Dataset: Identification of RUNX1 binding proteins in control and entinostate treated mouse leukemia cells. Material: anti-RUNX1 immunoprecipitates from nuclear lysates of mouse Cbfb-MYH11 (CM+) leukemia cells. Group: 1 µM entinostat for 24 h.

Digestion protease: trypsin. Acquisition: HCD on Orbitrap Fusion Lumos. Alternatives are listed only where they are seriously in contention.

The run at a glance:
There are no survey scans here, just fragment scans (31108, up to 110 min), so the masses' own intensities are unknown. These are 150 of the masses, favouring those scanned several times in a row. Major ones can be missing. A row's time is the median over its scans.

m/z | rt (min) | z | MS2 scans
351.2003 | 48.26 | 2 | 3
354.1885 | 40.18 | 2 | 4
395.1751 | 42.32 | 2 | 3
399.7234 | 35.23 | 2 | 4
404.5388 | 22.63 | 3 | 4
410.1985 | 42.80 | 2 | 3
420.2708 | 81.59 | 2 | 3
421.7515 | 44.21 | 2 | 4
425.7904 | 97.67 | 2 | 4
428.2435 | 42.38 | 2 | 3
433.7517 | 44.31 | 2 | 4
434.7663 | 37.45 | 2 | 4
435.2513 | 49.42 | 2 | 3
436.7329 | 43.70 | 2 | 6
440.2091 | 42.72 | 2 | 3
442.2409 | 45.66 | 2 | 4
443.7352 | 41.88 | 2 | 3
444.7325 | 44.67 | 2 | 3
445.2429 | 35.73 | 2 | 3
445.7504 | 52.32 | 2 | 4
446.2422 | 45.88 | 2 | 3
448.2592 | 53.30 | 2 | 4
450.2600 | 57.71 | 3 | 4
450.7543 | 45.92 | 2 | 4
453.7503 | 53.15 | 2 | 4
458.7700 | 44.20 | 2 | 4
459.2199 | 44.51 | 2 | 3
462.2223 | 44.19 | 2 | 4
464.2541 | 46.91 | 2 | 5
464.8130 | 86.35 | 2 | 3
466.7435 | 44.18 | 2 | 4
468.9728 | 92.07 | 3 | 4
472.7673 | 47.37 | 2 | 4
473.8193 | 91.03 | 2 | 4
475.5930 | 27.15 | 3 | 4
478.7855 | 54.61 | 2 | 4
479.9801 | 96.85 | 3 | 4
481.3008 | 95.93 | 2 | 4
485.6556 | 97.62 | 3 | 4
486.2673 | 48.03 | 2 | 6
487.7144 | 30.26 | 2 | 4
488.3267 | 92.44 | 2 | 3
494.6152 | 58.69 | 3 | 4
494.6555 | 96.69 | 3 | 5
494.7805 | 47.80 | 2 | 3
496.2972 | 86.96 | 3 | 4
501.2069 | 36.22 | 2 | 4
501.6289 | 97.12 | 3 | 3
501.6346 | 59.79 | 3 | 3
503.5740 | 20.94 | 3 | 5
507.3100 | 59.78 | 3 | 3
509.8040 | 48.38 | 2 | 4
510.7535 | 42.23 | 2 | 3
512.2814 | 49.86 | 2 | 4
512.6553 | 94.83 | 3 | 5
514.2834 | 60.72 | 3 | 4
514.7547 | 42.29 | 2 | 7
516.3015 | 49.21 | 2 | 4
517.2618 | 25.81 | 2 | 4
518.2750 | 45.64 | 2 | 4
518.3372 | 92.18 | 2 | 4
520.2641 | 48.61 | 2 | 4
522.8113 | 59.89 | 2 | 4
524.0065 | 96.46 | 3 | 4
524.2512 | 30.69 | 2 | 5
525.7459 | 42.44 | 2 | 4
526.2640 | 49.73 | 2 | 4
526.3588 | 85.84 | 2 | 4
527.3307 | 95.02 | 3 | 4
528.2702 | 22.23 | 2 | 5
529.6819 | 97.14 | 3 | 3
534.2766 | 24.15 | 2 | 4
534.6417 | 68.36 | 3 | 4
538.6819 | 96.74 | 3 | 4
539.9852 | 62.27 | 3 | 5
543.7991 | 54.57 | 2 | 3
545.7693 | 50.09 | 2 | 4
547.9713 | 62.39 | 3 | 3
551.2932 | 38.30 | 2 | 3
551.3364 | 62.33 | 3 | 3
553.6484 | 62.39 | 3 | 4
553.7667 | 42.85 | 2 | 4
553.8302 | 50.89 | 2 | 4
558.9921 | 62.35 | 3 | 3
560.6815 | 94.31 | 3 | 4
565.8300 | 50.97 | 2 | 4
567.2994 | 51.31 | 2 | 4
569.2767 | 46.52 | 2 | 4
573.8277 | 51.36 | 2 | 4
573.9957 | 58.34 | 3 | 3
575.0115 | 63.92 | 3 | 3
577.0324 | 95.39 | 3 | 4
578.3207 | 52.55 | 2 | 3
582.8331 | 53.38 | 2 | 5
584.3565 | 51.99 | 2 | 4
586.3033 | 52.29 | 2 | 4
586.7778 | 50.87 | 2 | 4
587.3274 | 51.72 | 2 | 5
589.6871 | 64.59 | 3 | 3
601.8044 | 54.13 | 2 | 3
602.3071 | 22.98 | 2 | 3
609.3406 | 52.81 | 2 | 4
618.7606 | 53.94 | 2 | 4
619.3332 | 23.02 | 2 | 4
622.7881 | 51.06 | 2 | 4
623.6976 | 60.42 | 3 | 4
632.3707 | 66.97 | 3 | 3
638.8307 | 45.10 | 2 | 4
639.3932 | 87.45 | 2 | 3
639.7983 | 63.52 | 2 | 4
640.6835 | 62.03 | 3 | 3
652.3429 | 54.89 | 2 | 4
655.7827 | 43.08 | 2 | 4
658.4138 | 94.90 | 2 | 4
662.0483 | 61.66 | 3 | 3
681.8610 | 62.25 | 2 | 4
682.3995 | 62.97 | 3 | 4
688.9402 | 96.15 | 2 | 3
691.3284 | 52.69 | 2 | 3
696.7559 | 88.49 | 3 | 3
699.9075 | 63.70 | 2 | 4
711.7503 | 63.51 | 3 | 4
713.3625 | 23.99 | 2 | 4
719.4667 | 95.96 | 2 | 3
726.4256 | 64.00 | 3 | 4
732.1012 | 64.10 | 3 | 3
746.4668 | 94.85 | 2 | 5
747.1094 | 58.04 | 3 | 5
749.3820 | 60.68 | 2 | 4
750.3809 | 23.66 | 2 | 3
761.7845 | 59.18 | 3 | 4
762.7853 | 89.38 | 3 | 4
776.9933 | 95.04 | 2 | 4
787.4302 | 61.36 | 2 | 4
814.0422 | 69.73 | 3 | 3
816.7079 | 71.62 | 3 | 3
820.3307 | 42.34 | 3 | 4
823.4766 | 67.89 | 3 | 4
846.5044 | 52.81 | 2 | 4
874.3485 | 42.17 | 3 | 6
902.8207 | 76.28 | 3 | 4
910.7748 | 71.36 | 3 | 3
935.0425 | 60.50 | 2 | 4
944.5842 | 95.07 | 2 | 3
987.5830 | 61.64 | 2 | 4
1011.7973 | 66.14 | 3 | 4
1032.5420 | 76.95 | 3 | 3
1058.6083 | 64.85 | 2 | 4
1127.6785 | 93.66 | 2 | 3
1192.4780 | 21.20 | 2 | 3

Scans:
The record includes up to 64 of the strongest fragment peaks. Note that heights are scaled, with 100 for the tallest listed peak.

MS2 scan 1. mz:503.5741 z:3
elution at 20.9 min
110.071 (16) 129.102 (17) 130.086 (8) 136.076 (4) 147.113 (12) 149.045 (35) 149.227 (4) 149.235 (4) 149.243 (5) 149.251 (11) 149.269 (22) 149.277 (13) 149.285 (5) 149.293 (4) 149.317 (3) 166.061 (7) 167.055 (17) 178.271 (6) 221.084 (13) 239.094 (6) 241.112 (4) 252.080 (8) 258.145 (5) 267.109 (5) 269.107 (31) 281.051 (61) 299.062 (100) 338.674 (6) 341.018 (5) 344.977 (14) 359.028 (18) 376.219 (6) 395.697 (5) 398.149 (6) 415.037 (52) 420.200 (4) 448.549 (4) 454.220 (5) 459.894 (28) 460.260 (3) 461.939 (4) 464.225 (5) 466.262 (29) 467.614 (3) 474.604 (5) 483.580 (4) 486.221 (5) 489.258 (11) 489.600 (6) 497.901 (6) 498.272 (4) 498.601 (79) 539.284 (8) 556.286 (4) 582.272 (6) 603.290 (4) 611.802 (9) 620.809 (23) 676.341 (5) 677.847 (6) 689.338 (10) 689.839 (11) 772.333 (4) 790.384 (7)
Candidate: MHEALHNHYTQK 99%
Annotation:
* 147.113 = y1
* 376.219 = y3
* 539.284 = y4
* 676.341 = y5
* 338.674 = y5^2+
* 790.384 = y6
* 395.697 = y6^2+
* 464.225 = y7^2+
* 556.286 = y9^2+
* 620.809 = y10^2+
* 689.338 = y11^2+
* 459.894 = y11^3+
* 269.107 = b2
* 398.149 = b3
* 582.272 = b5
* 129.102 = y1-H2O
* 130.086 = y1-NH3
* 258.145 = y2-NH3
* 611.802 = y10-H2O^2+
* 241.112 = a2
* 497.901 = prec-NH3^3+
* 110.071 = Imm-H
* 136.076 = Imm-Y
* 689.839 = y11^2+ isotope

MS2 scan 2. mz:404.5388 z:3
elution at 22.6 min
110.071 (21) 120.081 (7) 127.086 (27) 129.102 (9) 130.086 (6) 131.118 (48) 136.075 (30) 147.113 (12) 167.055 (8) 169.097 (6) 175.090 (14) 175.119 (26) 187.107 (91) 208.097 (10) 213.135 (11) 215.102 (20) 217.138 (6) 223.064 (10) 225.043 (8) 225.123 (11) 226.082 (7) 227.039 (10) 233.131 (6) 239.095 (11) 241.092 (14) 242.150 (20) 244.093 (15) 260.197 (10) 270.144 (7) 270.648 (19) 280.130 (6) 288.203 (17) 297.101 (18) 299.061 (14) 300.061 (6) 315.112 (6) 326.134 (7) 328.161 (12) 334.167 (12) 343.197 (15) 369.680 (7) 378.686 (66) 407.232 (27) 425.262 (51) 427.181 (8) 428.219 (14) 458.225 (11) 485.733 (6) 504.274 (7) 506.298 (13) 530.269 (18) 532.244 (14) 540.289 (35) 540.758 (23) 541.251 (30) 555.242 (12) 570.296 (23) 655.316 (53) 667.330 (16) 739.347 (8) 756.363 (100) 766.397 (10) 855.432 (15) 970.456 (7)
Candidate: LQDVTDDHIR 99%
Source protein: Flavin reductase (NADPH) (Blvrb, Q923D2)
Annotation:
* 175.119 = y1
* 288.203 = y2
* 425.262 = y3
* 213.135 = y3^2+
* 540.289 = y4
* 270.648 = y4^2+
* 655.316 = y5
* 328.161 = y5^2+
* 756.363 = y6
* 378.686 = y6^2+
* 855.432 = y7
* 428.219 = y7^2+
* 970.456 = y8
* 485.733 = y8^2+
* 242.150 = b2
* 369.680 = y6-H2O^2+
* 540.758 = y9-H2O^2+
* 541.251 = y9-NH3^2+
* 225.123 = b2-NH3
* 187.107 = int. DV-CO
* 215.102 = int. DV
* 244.093 = int. QD
* 110.071 = Imm-H

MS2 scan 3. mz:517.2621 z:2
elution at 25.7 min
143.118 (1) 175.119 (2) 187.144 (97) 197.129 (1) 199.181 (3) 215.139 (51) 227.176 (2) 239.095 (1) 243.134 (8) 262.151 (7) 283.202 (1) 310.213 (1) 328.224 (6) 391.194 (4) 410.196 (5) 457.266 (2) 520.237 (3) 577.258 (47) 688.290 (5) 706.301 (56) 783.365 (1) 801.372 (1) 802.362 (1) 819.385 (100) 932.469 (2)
Candidate: TLLEGEESR 99%
Source protein: Keratin, type II cytoskeletal 1 (KRT1, P04264, Homo sapiens) (or a close relative), a common contaminant
Annotation:
* 175.119 = y1
* 262.151 = y2
* 391.194 = y3
* 520.237 = y4
* 577.258 = y5
* 706.301 = y6
* 819.385 = y7
* 410.196 = y7^2+
* 932.469 = y8
* 215.139 = b2
* 328.224 = b3
* 457.266 = b4
* 688.290 = y6-H2O
* 801.372 = y7-H2O
* 802.362 = y7-NH3
* 197.129 = b2-H2O
* 310.213 = b3-H2O
* 187.144 = a2
* 199.181 = int. LL-CO
* 227.176 = int. LL
* 243.134 = int. LE

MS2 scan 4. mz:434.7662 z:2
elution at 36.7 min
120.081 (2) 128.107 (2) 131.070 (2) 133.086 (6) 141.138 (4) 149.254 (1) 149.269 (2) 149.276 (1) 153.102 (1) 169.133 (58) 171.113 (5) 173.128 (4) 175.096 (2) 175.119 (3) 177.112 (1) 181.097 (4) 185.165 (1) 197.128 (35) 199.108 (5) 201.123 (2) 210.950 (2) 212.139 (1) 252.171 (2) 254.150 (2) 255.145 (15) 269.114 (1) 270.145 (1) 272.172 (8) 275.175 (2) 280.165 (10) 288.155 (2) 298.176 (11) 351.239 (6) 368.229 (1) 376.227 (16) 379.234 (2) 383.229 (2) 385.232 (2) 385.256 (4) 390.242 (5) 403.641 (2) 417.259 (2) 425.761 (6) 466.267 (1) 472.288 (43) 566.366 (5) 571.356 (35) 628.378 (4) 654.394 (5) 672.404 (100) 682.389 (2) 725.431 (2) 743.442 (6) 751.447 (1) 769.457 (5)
Candidate: LSPVISPR 50%; else LSPVSIPR 40%
Two adjacent residues could be the other way round.
Source protein: Phosphodiesterase (Pde4d, F6QFD1), if the peptide is right
Annotation (best match):
* 175.119 = y1
* 272.172 = y2
* 472.288 = y4
* 571.356 = y5
* 201.123 = b2
* 298.176 = b3
* 255.145 = y2-NH3
* 280.165 = b3-H2O
* 379.234 = b4-H2O
* 173.128 = a2
* 425.761 = prec-H2O^2+

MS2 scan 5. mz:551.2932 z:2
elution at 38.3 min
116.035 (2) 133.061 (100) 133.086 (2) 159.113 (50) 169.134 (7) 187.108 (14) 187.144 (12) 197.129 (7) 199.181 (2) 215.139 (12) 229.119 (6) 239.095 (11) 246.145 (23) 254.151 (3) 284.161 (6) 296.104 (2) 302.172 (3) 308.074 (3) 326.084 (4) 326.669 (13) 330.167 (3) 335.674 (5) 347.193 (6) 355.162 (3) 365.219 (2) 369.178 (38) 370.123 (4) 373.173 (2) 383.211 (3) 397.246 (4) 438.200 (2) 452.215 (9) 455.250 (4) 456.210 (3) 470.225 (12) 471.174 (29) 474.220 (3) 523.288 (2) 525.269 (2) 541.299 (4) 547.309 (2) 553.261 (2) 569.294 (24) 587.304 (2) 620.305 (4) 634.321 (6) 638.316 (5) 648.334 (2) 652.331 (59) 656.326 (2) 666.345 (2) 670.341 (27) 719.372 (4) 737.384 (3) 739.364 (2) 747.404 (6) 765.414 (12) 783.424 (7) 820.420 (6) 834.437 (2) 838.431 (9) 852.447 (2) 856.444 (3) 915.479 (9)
Candidate: SVPVGDTVTIN 99%
Annotation:
* 133.061 = y1
* 246.145 = y2
* 347.193 = y3
* 547.309 = y5
* 915.479 = y9
* 187.108 = b2
* 284.161 = b3
* 656.326 = b7
* 856.444 = b9
* 116.035 = y1-NH3
* 229.119 = y2-NH3
* 330.167 = y3-NH3
* 365.219 = b4-H2O
* 638.316 = b7-H2O
* 737.384 = b8-H2O
* 838.431 = b9-H2O
* 159.113 = a2
* 254.151 = int. PVG
* 302.172 = int. TVT
* 369.178 = int. PVGD
* 373.173 = int. VGDT
* 470.225 = int. PVGDT
* 569.294 = int. PVGDTV

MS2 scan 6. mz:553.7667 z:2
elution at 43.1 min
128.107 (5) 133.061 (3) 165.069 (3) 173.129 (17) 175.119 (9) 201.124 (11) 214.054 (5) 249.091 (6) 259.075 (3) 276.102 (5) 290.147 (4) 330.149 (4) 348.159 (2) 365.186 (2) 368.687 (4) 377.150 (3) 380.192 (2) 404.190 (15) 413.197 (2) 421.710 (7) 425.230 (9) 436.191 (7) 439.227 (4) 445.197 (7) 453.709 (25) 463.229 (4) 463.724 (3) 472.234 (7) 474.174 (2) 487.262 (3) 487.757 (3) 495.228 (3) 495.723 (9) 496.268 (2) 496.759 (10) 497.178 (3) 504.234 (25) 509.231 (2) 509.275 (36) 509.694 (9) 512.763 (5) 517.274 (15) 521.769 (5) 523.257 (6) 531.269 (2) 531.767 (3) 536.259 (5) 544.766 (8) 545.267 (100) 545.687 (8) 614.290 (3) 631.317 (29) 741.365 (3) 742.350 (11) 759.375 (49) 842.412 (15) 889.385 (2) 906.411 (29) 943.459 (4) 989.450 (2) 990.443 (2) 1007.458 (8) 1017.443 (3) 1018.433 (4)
Candidate: VTM(+15.99)QNLNDR 99%
Source protein: Keratin, type I cytoskeletal 10 (KRT10, P13645, Homo sapiens) (or a close relative), a common contaminant
Annotation:
* 175.119 = y1
* 290.147 = y2
* 404.190 = y3
* 517.274 = y4
* 631.317 = y5
* 759.375 = y6
* 380.192 = y6^2+
* 906.411 = y7
* 453.709 = y7^2+
* 1007.458 = y8
* 504.234 = y8^2+
* 201.124 = b2
* 348.159 = b3
* 614.290 = y5-NH3
* 741.365 = y6-H2O
* 742.350 = y6-NH3
* 842.412 = y7-CH4SO
* 889.385 = y7-NH3
* 421.710 = y7-CH4SO^2+
* 445.197 = y7-NH3^2+
* 943.459 = y8-CH4SO
* 989.450 = y8-H2O
* 472.234 = y8-CH4SO^2+
* 495.228 = y8-H2O^2+
* 495.723 = y8-NH3^2+
* 330.149 = b3-H2O
* 173.129 = a2
* 521.769 = prec-CH4SO^2+
* 544.766 = prec-H2O^2+
* 249.091 = int. TM(+15.99)
* 276.102 = int. M(+15.99)Q
* 377.150 = int. TM(+15.99)Q

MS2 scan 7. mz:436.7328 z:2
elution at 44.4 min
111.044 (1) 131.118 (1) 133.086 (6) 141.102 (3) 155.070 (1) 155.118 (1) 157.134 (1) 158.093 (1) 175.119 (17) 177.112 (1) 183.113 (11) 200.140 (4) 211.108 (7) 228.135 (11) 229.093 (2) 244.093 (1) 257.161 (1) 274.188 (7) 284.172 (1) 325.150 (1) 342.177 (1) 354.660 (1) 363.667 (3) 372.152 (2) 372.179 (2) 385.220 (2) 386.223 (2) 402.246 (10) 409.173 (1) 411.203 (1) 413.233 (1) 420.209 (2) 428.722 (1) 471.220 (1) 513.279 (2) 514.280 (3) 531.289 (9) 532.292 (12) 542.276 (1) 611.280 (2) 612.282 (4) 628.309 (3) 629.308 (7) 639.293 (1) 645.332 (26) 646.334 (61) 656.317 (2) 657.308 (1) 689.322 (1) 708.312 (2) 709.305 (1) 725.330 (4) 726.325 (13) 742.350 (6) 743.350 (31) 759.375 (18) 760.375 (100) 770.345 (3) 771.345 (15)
Candidate: INNEQVR 99%
Annotation:
* 175.119 = y1
* 274.188 = y2
* 402.246 = y3
* 531.289 = y4
* 645.332 = y5
* 759.375 = y6
* 228.135 = b2
* 342.177 = b3
* 471.220 = b4
* 158.093 = y1-NH3
* 257.161 = y2-NH3
* 385.220 = y3-NH3
* 513.279 = y4-H2O
* 628.309 = y5-NH3
* 742.350 = y6-NH3
* 211.108 = b2-NH3
* 325.150 = b3-NH3
* 200.140 = a2
* 372.152 = int. NEQ

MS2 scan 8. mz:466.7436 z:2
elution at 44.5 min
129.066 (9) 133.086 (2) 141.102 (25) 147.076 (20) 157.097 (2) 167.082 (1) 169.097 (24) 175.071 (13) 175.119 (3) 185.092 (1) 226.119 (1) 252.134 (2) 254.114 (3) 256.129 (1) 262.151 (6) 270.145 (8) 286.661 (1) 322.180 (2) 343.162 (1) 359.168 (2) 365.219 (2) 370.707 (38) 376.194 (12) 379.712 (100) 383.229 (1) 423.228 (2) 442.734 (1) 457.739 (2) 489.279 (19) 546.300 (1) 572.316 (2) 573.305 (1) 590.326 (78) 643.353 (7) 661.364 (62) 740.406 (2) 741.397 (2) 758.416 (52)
Candidate: SSPATLNSR 99%
Source protein: Trypsin (P00761, Sus scrofa), a common contaminant
Annotation:
* 175.119 = y1
* 262.151 = y2
* 376.194 = y3
* 489.279 = y4
* 590.326 = y5
* 661.364 = y6
* 758.416 = y7
* 379.712 = y7^2+
* 423.228 = y8^2+
* 175.071 = b2
* 343.162 = b4
* 359.168 = y3-NH3
* 572.316 = y5-H2O
* 573.305 = y5-NH3
* 286.661 = y5-H2O^2+
* 643.353 = y6-H2O
* 322.180 = y6-H2O^2+
* 740.406 = y7-H2O
* 741.397 = y7-NH3
* 370.707 = y7-H2O^2+
* 254.114 = b3-H2O
* 147.076 = a2
* 457.739 = prec-H2O^2+
* 141.102 = int. PA-CO
* 157.097 = int. SP-CO
* 167.082 = int. SP-H2O
* 169.097 = int. PA
* 185.092 = int. SP
* 252.134 = int. PAT-H2O
* 256.129 = int. SPA
* 270.145 = int. PAT
* 383.229 = int. PATL

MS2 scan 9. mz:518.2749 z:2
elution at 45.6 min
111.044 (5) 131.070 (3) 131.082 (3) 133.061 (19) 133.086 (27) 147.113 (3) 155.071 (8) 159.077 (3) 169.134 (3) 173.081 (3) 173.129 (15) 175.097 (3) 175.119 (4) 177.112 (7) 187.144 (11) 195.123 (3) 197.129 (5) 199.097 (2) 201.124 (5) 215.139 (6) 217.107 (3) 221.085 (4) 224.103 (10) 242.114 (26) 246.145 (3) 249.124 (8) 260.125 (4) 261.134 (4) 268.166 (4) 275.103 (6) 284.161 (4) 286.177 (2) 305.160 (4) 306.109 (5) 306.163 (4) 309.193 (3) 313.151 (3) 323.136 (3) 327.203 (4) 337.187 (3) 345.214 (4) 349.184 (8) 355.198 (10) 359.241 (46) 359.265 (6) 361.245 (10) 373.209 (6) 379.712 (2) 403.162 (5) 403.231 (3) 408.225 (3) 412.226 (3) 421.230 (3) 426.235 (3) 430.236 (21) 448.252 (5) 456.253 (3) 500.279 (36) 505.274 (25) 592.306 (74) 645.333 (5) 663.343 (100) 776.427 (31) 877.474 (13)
Candidate: ASTLASGVSSR 99%
Annotation:
* 175.119 = y1
* 349.184 = y3
* 448.252 = y4
* 505.274 = y5
* 592.306 = y6
* 663.343 = y7
* 776.427 = y8
* 877.474 = y9
* 159.077 = b2
* 260.125 = b3
* 373.209 = b4
* 645.333 = y7-H2O
* 379.712 = y8-H2O^2+
* 242.114 = b3-H2O
* 355.198 = b4-H2O
* 426.235 = b5-H2O
* 131.082 = a2
* 345.214 = a4
* 187.144 = int. TL-CO
* 197.129 = int. TL-H2O
* 215.139 = int. TL
* 268.166 = int. TLA-H2O
* 286.177 = int. TLA

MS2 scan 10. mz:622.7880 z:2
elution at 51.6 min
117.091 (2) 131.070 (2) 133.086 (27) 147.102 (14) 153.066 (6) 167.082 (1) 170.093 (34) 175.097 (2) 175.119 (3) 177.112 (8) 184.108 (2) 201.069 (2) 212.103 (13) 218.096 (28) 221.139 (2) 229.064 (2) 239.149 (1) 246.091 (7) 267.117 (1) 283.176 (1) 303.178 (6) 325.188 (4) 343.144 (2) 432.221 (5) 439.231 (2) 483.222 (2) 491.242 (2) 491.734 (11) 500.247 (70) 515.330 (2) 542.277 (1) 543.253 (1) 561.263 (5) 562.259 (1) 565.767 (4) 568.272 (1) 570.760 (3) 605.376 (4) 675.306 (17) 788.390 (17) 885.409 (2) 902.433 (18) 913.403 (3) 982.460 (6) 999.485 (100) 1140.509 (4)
Candidate: NMPNLNEEQR 99%
Source protein: Immunoglobulin G-binding protein A (spa, P38507, Staphylococcus aureus), a common contaminant
Annotation:
* 175.119 = y1
* 303.178 = y2
* 432.221 = y3
* 561.263 = y4
* 675.306 = y5
* 788.390 = y6
* 902.433 = y7
* 999.485 = y8
* 500.247 = y8^2+
* 565.767 = y9^2+
* 246.091 = b2
* 343.144 = b3
* 543.253 = y4-H2O
* 885.409 = y7-NH3
* 982.460 = y8-NH3
* 491.242 = y8-H2O^2+
* 491.734 = y8-NH3^2+
* 229.064 = b2-NH3
* 218.096 = a2
* 184.108 = int. PN-CO
* 212.103 = int. PN
* 325.188 = int. PNL
* 439.231 = int. PNLN
* 568.272 = int. PNLNE

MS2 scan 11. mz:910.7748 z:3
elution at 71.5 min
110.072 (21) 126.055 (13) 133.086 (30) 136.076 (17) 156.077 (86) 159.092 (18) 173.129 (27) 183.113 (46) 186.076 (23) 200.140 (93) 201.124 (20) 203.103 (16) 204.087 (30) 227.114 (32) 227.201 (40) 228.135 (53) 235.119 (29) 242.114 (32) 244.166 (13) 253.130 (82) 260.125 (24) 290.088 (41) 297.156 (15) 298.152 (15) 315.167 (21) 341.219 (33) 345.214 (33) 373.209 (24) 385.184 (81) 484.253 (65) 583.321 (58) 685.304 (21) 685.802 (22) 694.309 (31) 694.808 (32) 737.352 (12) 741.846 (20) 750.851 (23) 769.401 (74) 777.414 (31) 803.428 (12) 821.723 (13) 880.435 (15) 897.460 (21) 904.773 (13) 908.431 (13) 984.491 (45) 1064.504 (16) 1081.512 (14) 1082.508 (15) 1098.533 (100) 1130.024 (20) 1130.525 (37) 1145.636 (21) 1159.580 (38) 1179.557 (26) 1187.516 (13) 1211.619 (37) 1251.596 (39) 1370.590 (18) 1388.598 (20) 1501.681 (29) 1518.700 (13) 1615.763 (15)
Candidate: TTGIVMDSGDGVTHTVPIYEGYALPH 90%
Source protein: Actin, cytoplasmic 2 (Actg1, P63260) (or a close relative)
Annotation:
* 156.077 = y1
* 253.130 = y2
* 1159.580 = y10
* 1064.504 = y20^2+
* 1130.024 = y21^2+
* 1179.557 = y22^2+
* 203.103 = b2
* 260.125 = b3
* 373.209 = b4
* 235.119 = y2-H2O
* 242.114 = b3-H2O
* 345.214 = a4
* 904.773 = prec-H2O^3+
* 110.072 = Imm-H
* 136.076 = Imm-Y
* 1130.525 = y21^2+ isotope

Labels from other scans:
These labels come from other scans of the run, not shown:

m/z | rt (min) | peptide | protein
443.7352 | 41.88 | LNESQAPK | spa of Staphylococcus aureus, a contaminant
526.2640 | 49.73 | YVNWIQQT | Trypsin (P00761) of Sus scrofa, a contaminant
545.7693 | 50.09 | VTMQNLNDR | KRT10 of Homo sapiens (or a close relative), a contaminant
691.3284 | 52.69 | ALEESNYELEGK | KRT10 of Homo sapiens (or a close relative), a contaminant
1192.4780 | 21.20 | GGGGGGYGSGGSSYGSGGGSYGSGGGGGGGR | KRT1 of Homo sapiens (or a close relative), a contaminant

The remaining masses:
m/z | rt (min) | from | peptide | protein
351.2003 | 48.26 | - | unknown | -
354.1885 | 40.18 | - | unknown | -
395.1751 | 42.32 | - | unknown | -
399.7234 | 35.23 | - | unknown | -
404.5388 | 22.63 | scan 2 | LQDVTDDHIR | Blvrb
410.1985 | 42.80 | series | likely an ethoxylated polymer, in a series 44.026 Da apart in neutral mass | -
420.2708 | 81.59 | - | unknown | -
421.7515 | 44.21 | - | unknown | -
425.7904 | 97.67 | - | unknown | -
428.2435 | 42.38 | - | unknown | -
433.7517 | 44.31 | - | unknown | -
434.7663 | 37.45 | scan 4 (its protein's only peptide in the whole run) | LSPVISPR (only a guess) | Pde4d, if the peptide is right (rests on one peptide)
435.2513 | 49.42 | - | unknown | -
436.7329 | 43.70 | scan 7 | INNEQVR | -
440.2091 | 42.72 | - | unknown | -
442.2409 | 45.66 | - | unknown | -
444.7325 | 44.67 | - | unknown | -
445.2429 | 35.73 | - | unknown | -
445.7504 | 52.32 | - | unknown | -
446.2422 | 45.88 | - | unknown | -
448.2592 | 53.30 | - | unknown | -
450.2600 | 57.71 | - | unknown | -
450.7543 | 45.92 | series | likely an ethoxylated polymer, in a series 44.026 Da apart in neutral mass | -
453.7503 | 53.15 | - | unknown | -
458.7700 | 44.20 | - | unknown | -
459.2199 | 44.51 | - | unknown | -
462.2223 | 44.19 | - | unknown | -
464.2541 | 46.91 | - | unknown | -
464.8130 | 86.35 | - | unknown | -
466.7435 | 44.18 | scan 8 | SSPATLNSR | Trypsin (P00761) of Sus scrofa, a contaminant
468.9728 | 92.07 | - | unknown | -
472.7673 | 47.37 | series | likely an ethoxylated polymer, in a series 44.026 Da apart in neutral mass | -
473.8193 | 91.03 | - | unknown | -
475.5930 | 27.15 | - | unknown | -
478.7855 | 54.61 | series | likely an ethoxylated polymer, in a series 44.026 Da apart in neutral mass | -
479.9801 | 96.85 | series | likely an ethoxylated polymer, in a series 44.026 Da apart in neutral mass | -
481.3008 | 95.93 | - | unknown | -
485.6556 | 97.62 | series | likely an ethoxylated polymer, in a series 44.026 Da apart in neutral mass | -
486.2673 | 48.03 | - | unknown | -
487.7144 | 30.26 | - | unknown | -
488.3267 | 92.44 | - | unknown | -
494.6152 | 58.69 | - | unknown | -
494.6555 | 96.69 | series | likely an ethoxylated polymer, in a series 44.026 Da apart in neutral mass | -
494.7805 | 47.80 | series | likely an ethoxylated polymer, in a series 44.026 Da apart in neutral mass | -
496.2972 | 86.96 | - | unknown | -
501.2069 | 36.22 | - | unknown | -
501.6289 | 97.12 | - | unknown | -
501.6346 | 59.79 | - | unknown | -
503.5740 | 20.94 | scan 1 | MHEALHNHYTQK | -
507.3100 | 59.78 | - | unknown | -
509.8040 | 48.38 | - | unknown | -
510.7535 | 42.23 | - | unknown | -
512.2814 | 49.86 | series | likely an ethoxylated polymer, in a series 44.026 Da apart in neutral mass | -
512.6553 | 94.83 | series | likely an ethoxylated polymer, in a series 44.026 Da apart in neutral mass | -
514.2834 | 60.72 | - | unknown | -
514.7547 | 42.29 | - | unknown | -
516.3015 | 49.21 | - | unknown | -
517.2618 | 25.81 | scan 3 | TLLEGEESR | KRT1 of Homo sapiens (or a close relative), a contaminant
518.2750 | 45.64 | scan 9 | ASTLASGVSSR | -
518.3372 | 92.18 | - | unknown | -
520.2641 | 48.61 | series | likely an ethoxylated polymer, in a series 44.026 Da apart in neutral mass | -
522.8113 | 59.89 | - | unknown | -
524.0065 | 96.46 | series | likely an ethoxylated polymer, in a series 44.026 Da apart in neutral mass | -
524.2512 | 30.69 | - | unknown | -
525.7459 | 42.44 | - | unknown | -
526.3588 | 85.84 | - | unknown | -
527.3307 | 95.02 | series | likely an ethoxylated polymer, in a series 44.026 Da apart in neutral mass | -
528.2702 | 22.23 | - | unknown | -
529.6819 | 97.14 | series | likely an ethoxylated polymer, in a series 44.026 Da apart in neutral mass | -
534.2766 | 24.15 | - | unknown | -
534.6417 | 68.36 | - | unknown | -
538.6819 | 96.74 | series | likely an ethoxylated polymer, in a series 44.026 Da apart in neutral mass | -
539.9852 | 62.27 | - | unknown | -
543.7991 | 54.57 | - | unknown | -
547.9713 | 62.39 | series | likely an ethoxylated polymer, in a series 44.026 Da apart in neutral mass | -
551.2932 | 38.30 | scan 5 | SVPVGDTVTIN | -
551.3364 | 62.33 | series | likely an ethoxylated polymer, in a series 44.026 Da apart in neutral mass | -
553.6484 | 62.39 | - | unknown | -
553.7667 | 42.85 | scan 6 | VTM(+15.99)QNLNDR | KRT10 of Homo sapiens (or a close relative), a contaminant
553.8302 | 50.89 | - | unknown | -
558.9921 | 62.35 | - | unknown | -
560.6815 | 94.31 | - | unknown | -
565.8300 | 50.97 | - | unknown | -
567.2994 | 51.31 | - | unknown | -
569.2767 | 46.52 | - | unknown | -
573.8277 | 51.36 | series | likely an ethoxylated polymer, in a series 44.026 Da apart in neutral mass | -
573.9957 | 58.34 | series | likely an ethoxylated polymer, in a series 44.026 Da apart in neutral mass | -
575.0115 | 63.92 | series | likely an ethoxylated polymer, in a series 44.026 Da apart in neutral mass | -
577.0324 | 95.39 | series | likely an ethoxylated polymer, in a series 44.026 Da apart in neutral mass | -
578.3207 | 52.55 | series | likely an ethoxylated polymer, in a series 44.026 Da apart in neutral mass | -
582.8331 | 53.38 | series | likely an ethoxylated polymer, in a series 44.026 Da apart in neutral mass | -
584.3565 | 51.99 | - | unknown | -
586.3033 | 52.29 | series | likely an ethoxylated polymer, in a series 44.026 Da apart in neutral mass | -
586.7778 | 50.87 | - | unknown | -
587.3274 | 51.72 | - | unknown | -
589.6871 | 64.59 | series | likely an ethoxylated polymer, in a series 44.026 Da apart in neutral mass | -
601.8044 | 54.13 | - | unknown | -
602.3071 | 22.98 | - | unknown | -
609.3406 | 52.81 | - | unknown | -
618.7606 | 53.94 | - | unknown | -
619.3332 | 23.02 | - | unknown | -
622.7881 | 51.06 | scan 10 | NMPNLNEEQR | spa of Staphylococcus aureus, a contaminant
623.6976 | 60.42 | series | likely an ethoxylated polymer, in a series 44.026 Da apart in neutral mass | -
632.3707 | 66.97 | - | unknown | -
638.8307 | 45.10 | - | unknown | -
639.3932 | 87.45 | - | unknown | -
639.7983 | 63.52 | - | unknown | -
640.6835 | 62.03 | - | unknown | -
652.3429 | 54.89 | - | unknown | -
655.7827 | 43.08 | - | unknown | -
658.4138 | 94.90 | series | likely an ethoxylated polymer, in a series 44.026 Da apart in neutral mass | -
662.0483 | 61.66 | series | likely an ethoxylated polymer, in a series 44.026 Da apart in neutral mass | -
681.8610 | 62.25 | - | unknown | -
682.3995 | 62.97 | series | likely an ethoxylated polymer, in a series 44.026 Da apart in neutral mass | -
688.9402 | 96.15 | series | likely an ethoxylated polymer, in a series 44.026 Da apart in neutral mass | -
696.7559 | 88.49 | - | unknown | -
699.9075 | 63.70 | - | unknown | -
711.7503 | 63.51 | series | likely an ethoxylated polymer, in a series 44.026 Da apart in neutral mass | -
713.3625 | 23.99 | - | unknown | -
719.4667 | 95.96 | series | likely an ethoxylated polymer, in a series 44.026 Da apart in neutral mass | -
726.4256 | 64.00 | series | likely an ethoxylated polymer, in a series 44.026 Da apart in neutral mass | -
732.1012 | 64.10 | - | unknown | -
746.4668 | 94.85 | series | likely an ethoxylated polymer, in a series 44.026 Da apart in neutral mass | -
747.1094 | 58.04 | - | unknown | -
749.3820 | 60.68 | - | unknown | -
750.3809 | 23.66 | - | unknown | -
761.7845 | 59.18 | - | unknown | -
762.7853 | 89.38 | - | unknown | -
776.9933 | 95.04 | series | likely an ethoxylated polymer, in a series 44.026 Da apart in neutral mass | -
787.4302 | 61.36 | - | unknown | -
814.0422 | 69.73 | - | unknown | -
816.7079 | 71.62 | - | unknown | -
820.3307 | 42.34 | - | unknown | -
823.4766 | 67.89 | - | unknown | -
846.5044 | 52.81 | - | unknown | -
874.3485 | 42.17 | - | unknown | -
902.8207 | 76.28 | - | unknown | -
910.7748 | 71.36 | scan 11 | TTGIVMDSGDGVTHTVPIYEGYALPH | Actg1 (or a close relative)
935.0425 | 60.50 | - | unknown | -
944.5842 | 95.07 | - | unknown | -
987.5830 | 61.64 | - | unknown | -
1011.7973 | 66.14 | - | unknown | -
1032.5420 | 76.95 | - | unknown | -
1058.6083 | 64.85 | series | likely an ethoxylated polymer, in a series 44.026 Da apart in neutral mass | -
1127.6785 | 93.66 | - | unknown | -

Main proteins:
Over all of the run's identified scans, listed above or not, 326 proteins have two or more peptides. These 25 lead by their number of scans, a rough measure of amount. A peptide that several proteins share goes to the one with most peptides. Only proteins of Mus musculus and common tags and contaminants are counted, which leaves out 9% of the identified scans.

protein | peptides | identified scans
Keratin, type II cytoskeletal 1 (KRT1, P04264, Homo sapiens), a common contaminant | 53 | 129
Keratin, type I cytoskeletal 10 (KRT10, P13645, Homo sapiens), a common contaminant | 44 | 118
Trypsin (P00761, Sus scrofa), a common contaminant | 28 | 99
Immunoglobulin G-binding protein A (spa, P38507, Staphylococcus aureus), a common contaminant | 33 | 98
Keratin, type II cytoskeletal 2 epidermal (KRT2, P35908, Homo sapiens), a common contaminant | 37 | 90
Actin, cytoplasmic 2 (Actg1, P63260) (or a close relative) | 26 | 77
Keratin, type I cytoskeletal 9 (KRT9, P35527, Homo sapiens), a common contaminant | 29 | 66
Glyceraldehyde-3-phosphate dehydrogenase (Gapdh, P16858) | 13 | 37
Tubulin alpha-1B chain (Tuba1b, P05213) (or a close relative) | 23 | 34
Tubulin beta-5 chain (Tubb5, P99024) | 21 | 34
Keratin, type II cytoskeletal 5 (KRT5, P13647, Homo sapiens), a common contaminant | 15 | 29
Elongation factor 1-alpha 1 (Eef1a1, P10126) | 14 | 26
Myosin-9 (Myh9, Q8VDD5) | 21 | 25
Heterogeneous nuclear ribonucleoprotein U (Hnrnpu, Q8VEK3) | 16 | 24
Histone H2B type 1-C/E/G (H2bc4, Q6ZWY9) (or a close relative) | 10 | 24
Heat shock protein HSP 90-beta (Hsp90ab1, P11499) | 14 | 22
Heat shock cognate 71 kDa protein (Hspa8, P63017) | 16 | 20
Eukaryotic initiation factor 4A-I (Eif4a1, P60843) | 12 | 19
Talin-1 (Tln1, P26039) | 17 | 18
Lamin-B1 (Lmnb1, P14733) | 16 | 17
Aldehyde dehydrogenase, mitochondrial (Aldh2, P47738) | 13 | 17
ATP synthase F(1) complex subunit alpha, mitochondrial (Atp5f1a, Q03265) | 13 | 17
Histone H2A type 1-B (H2ac4, C0HKE1) (or a close relative) | 7 | 16
Histone H1.3 (H1-3, P43277) | 7 | 16
Elongation factor 2 (Eef2, P58252) | 14 | 15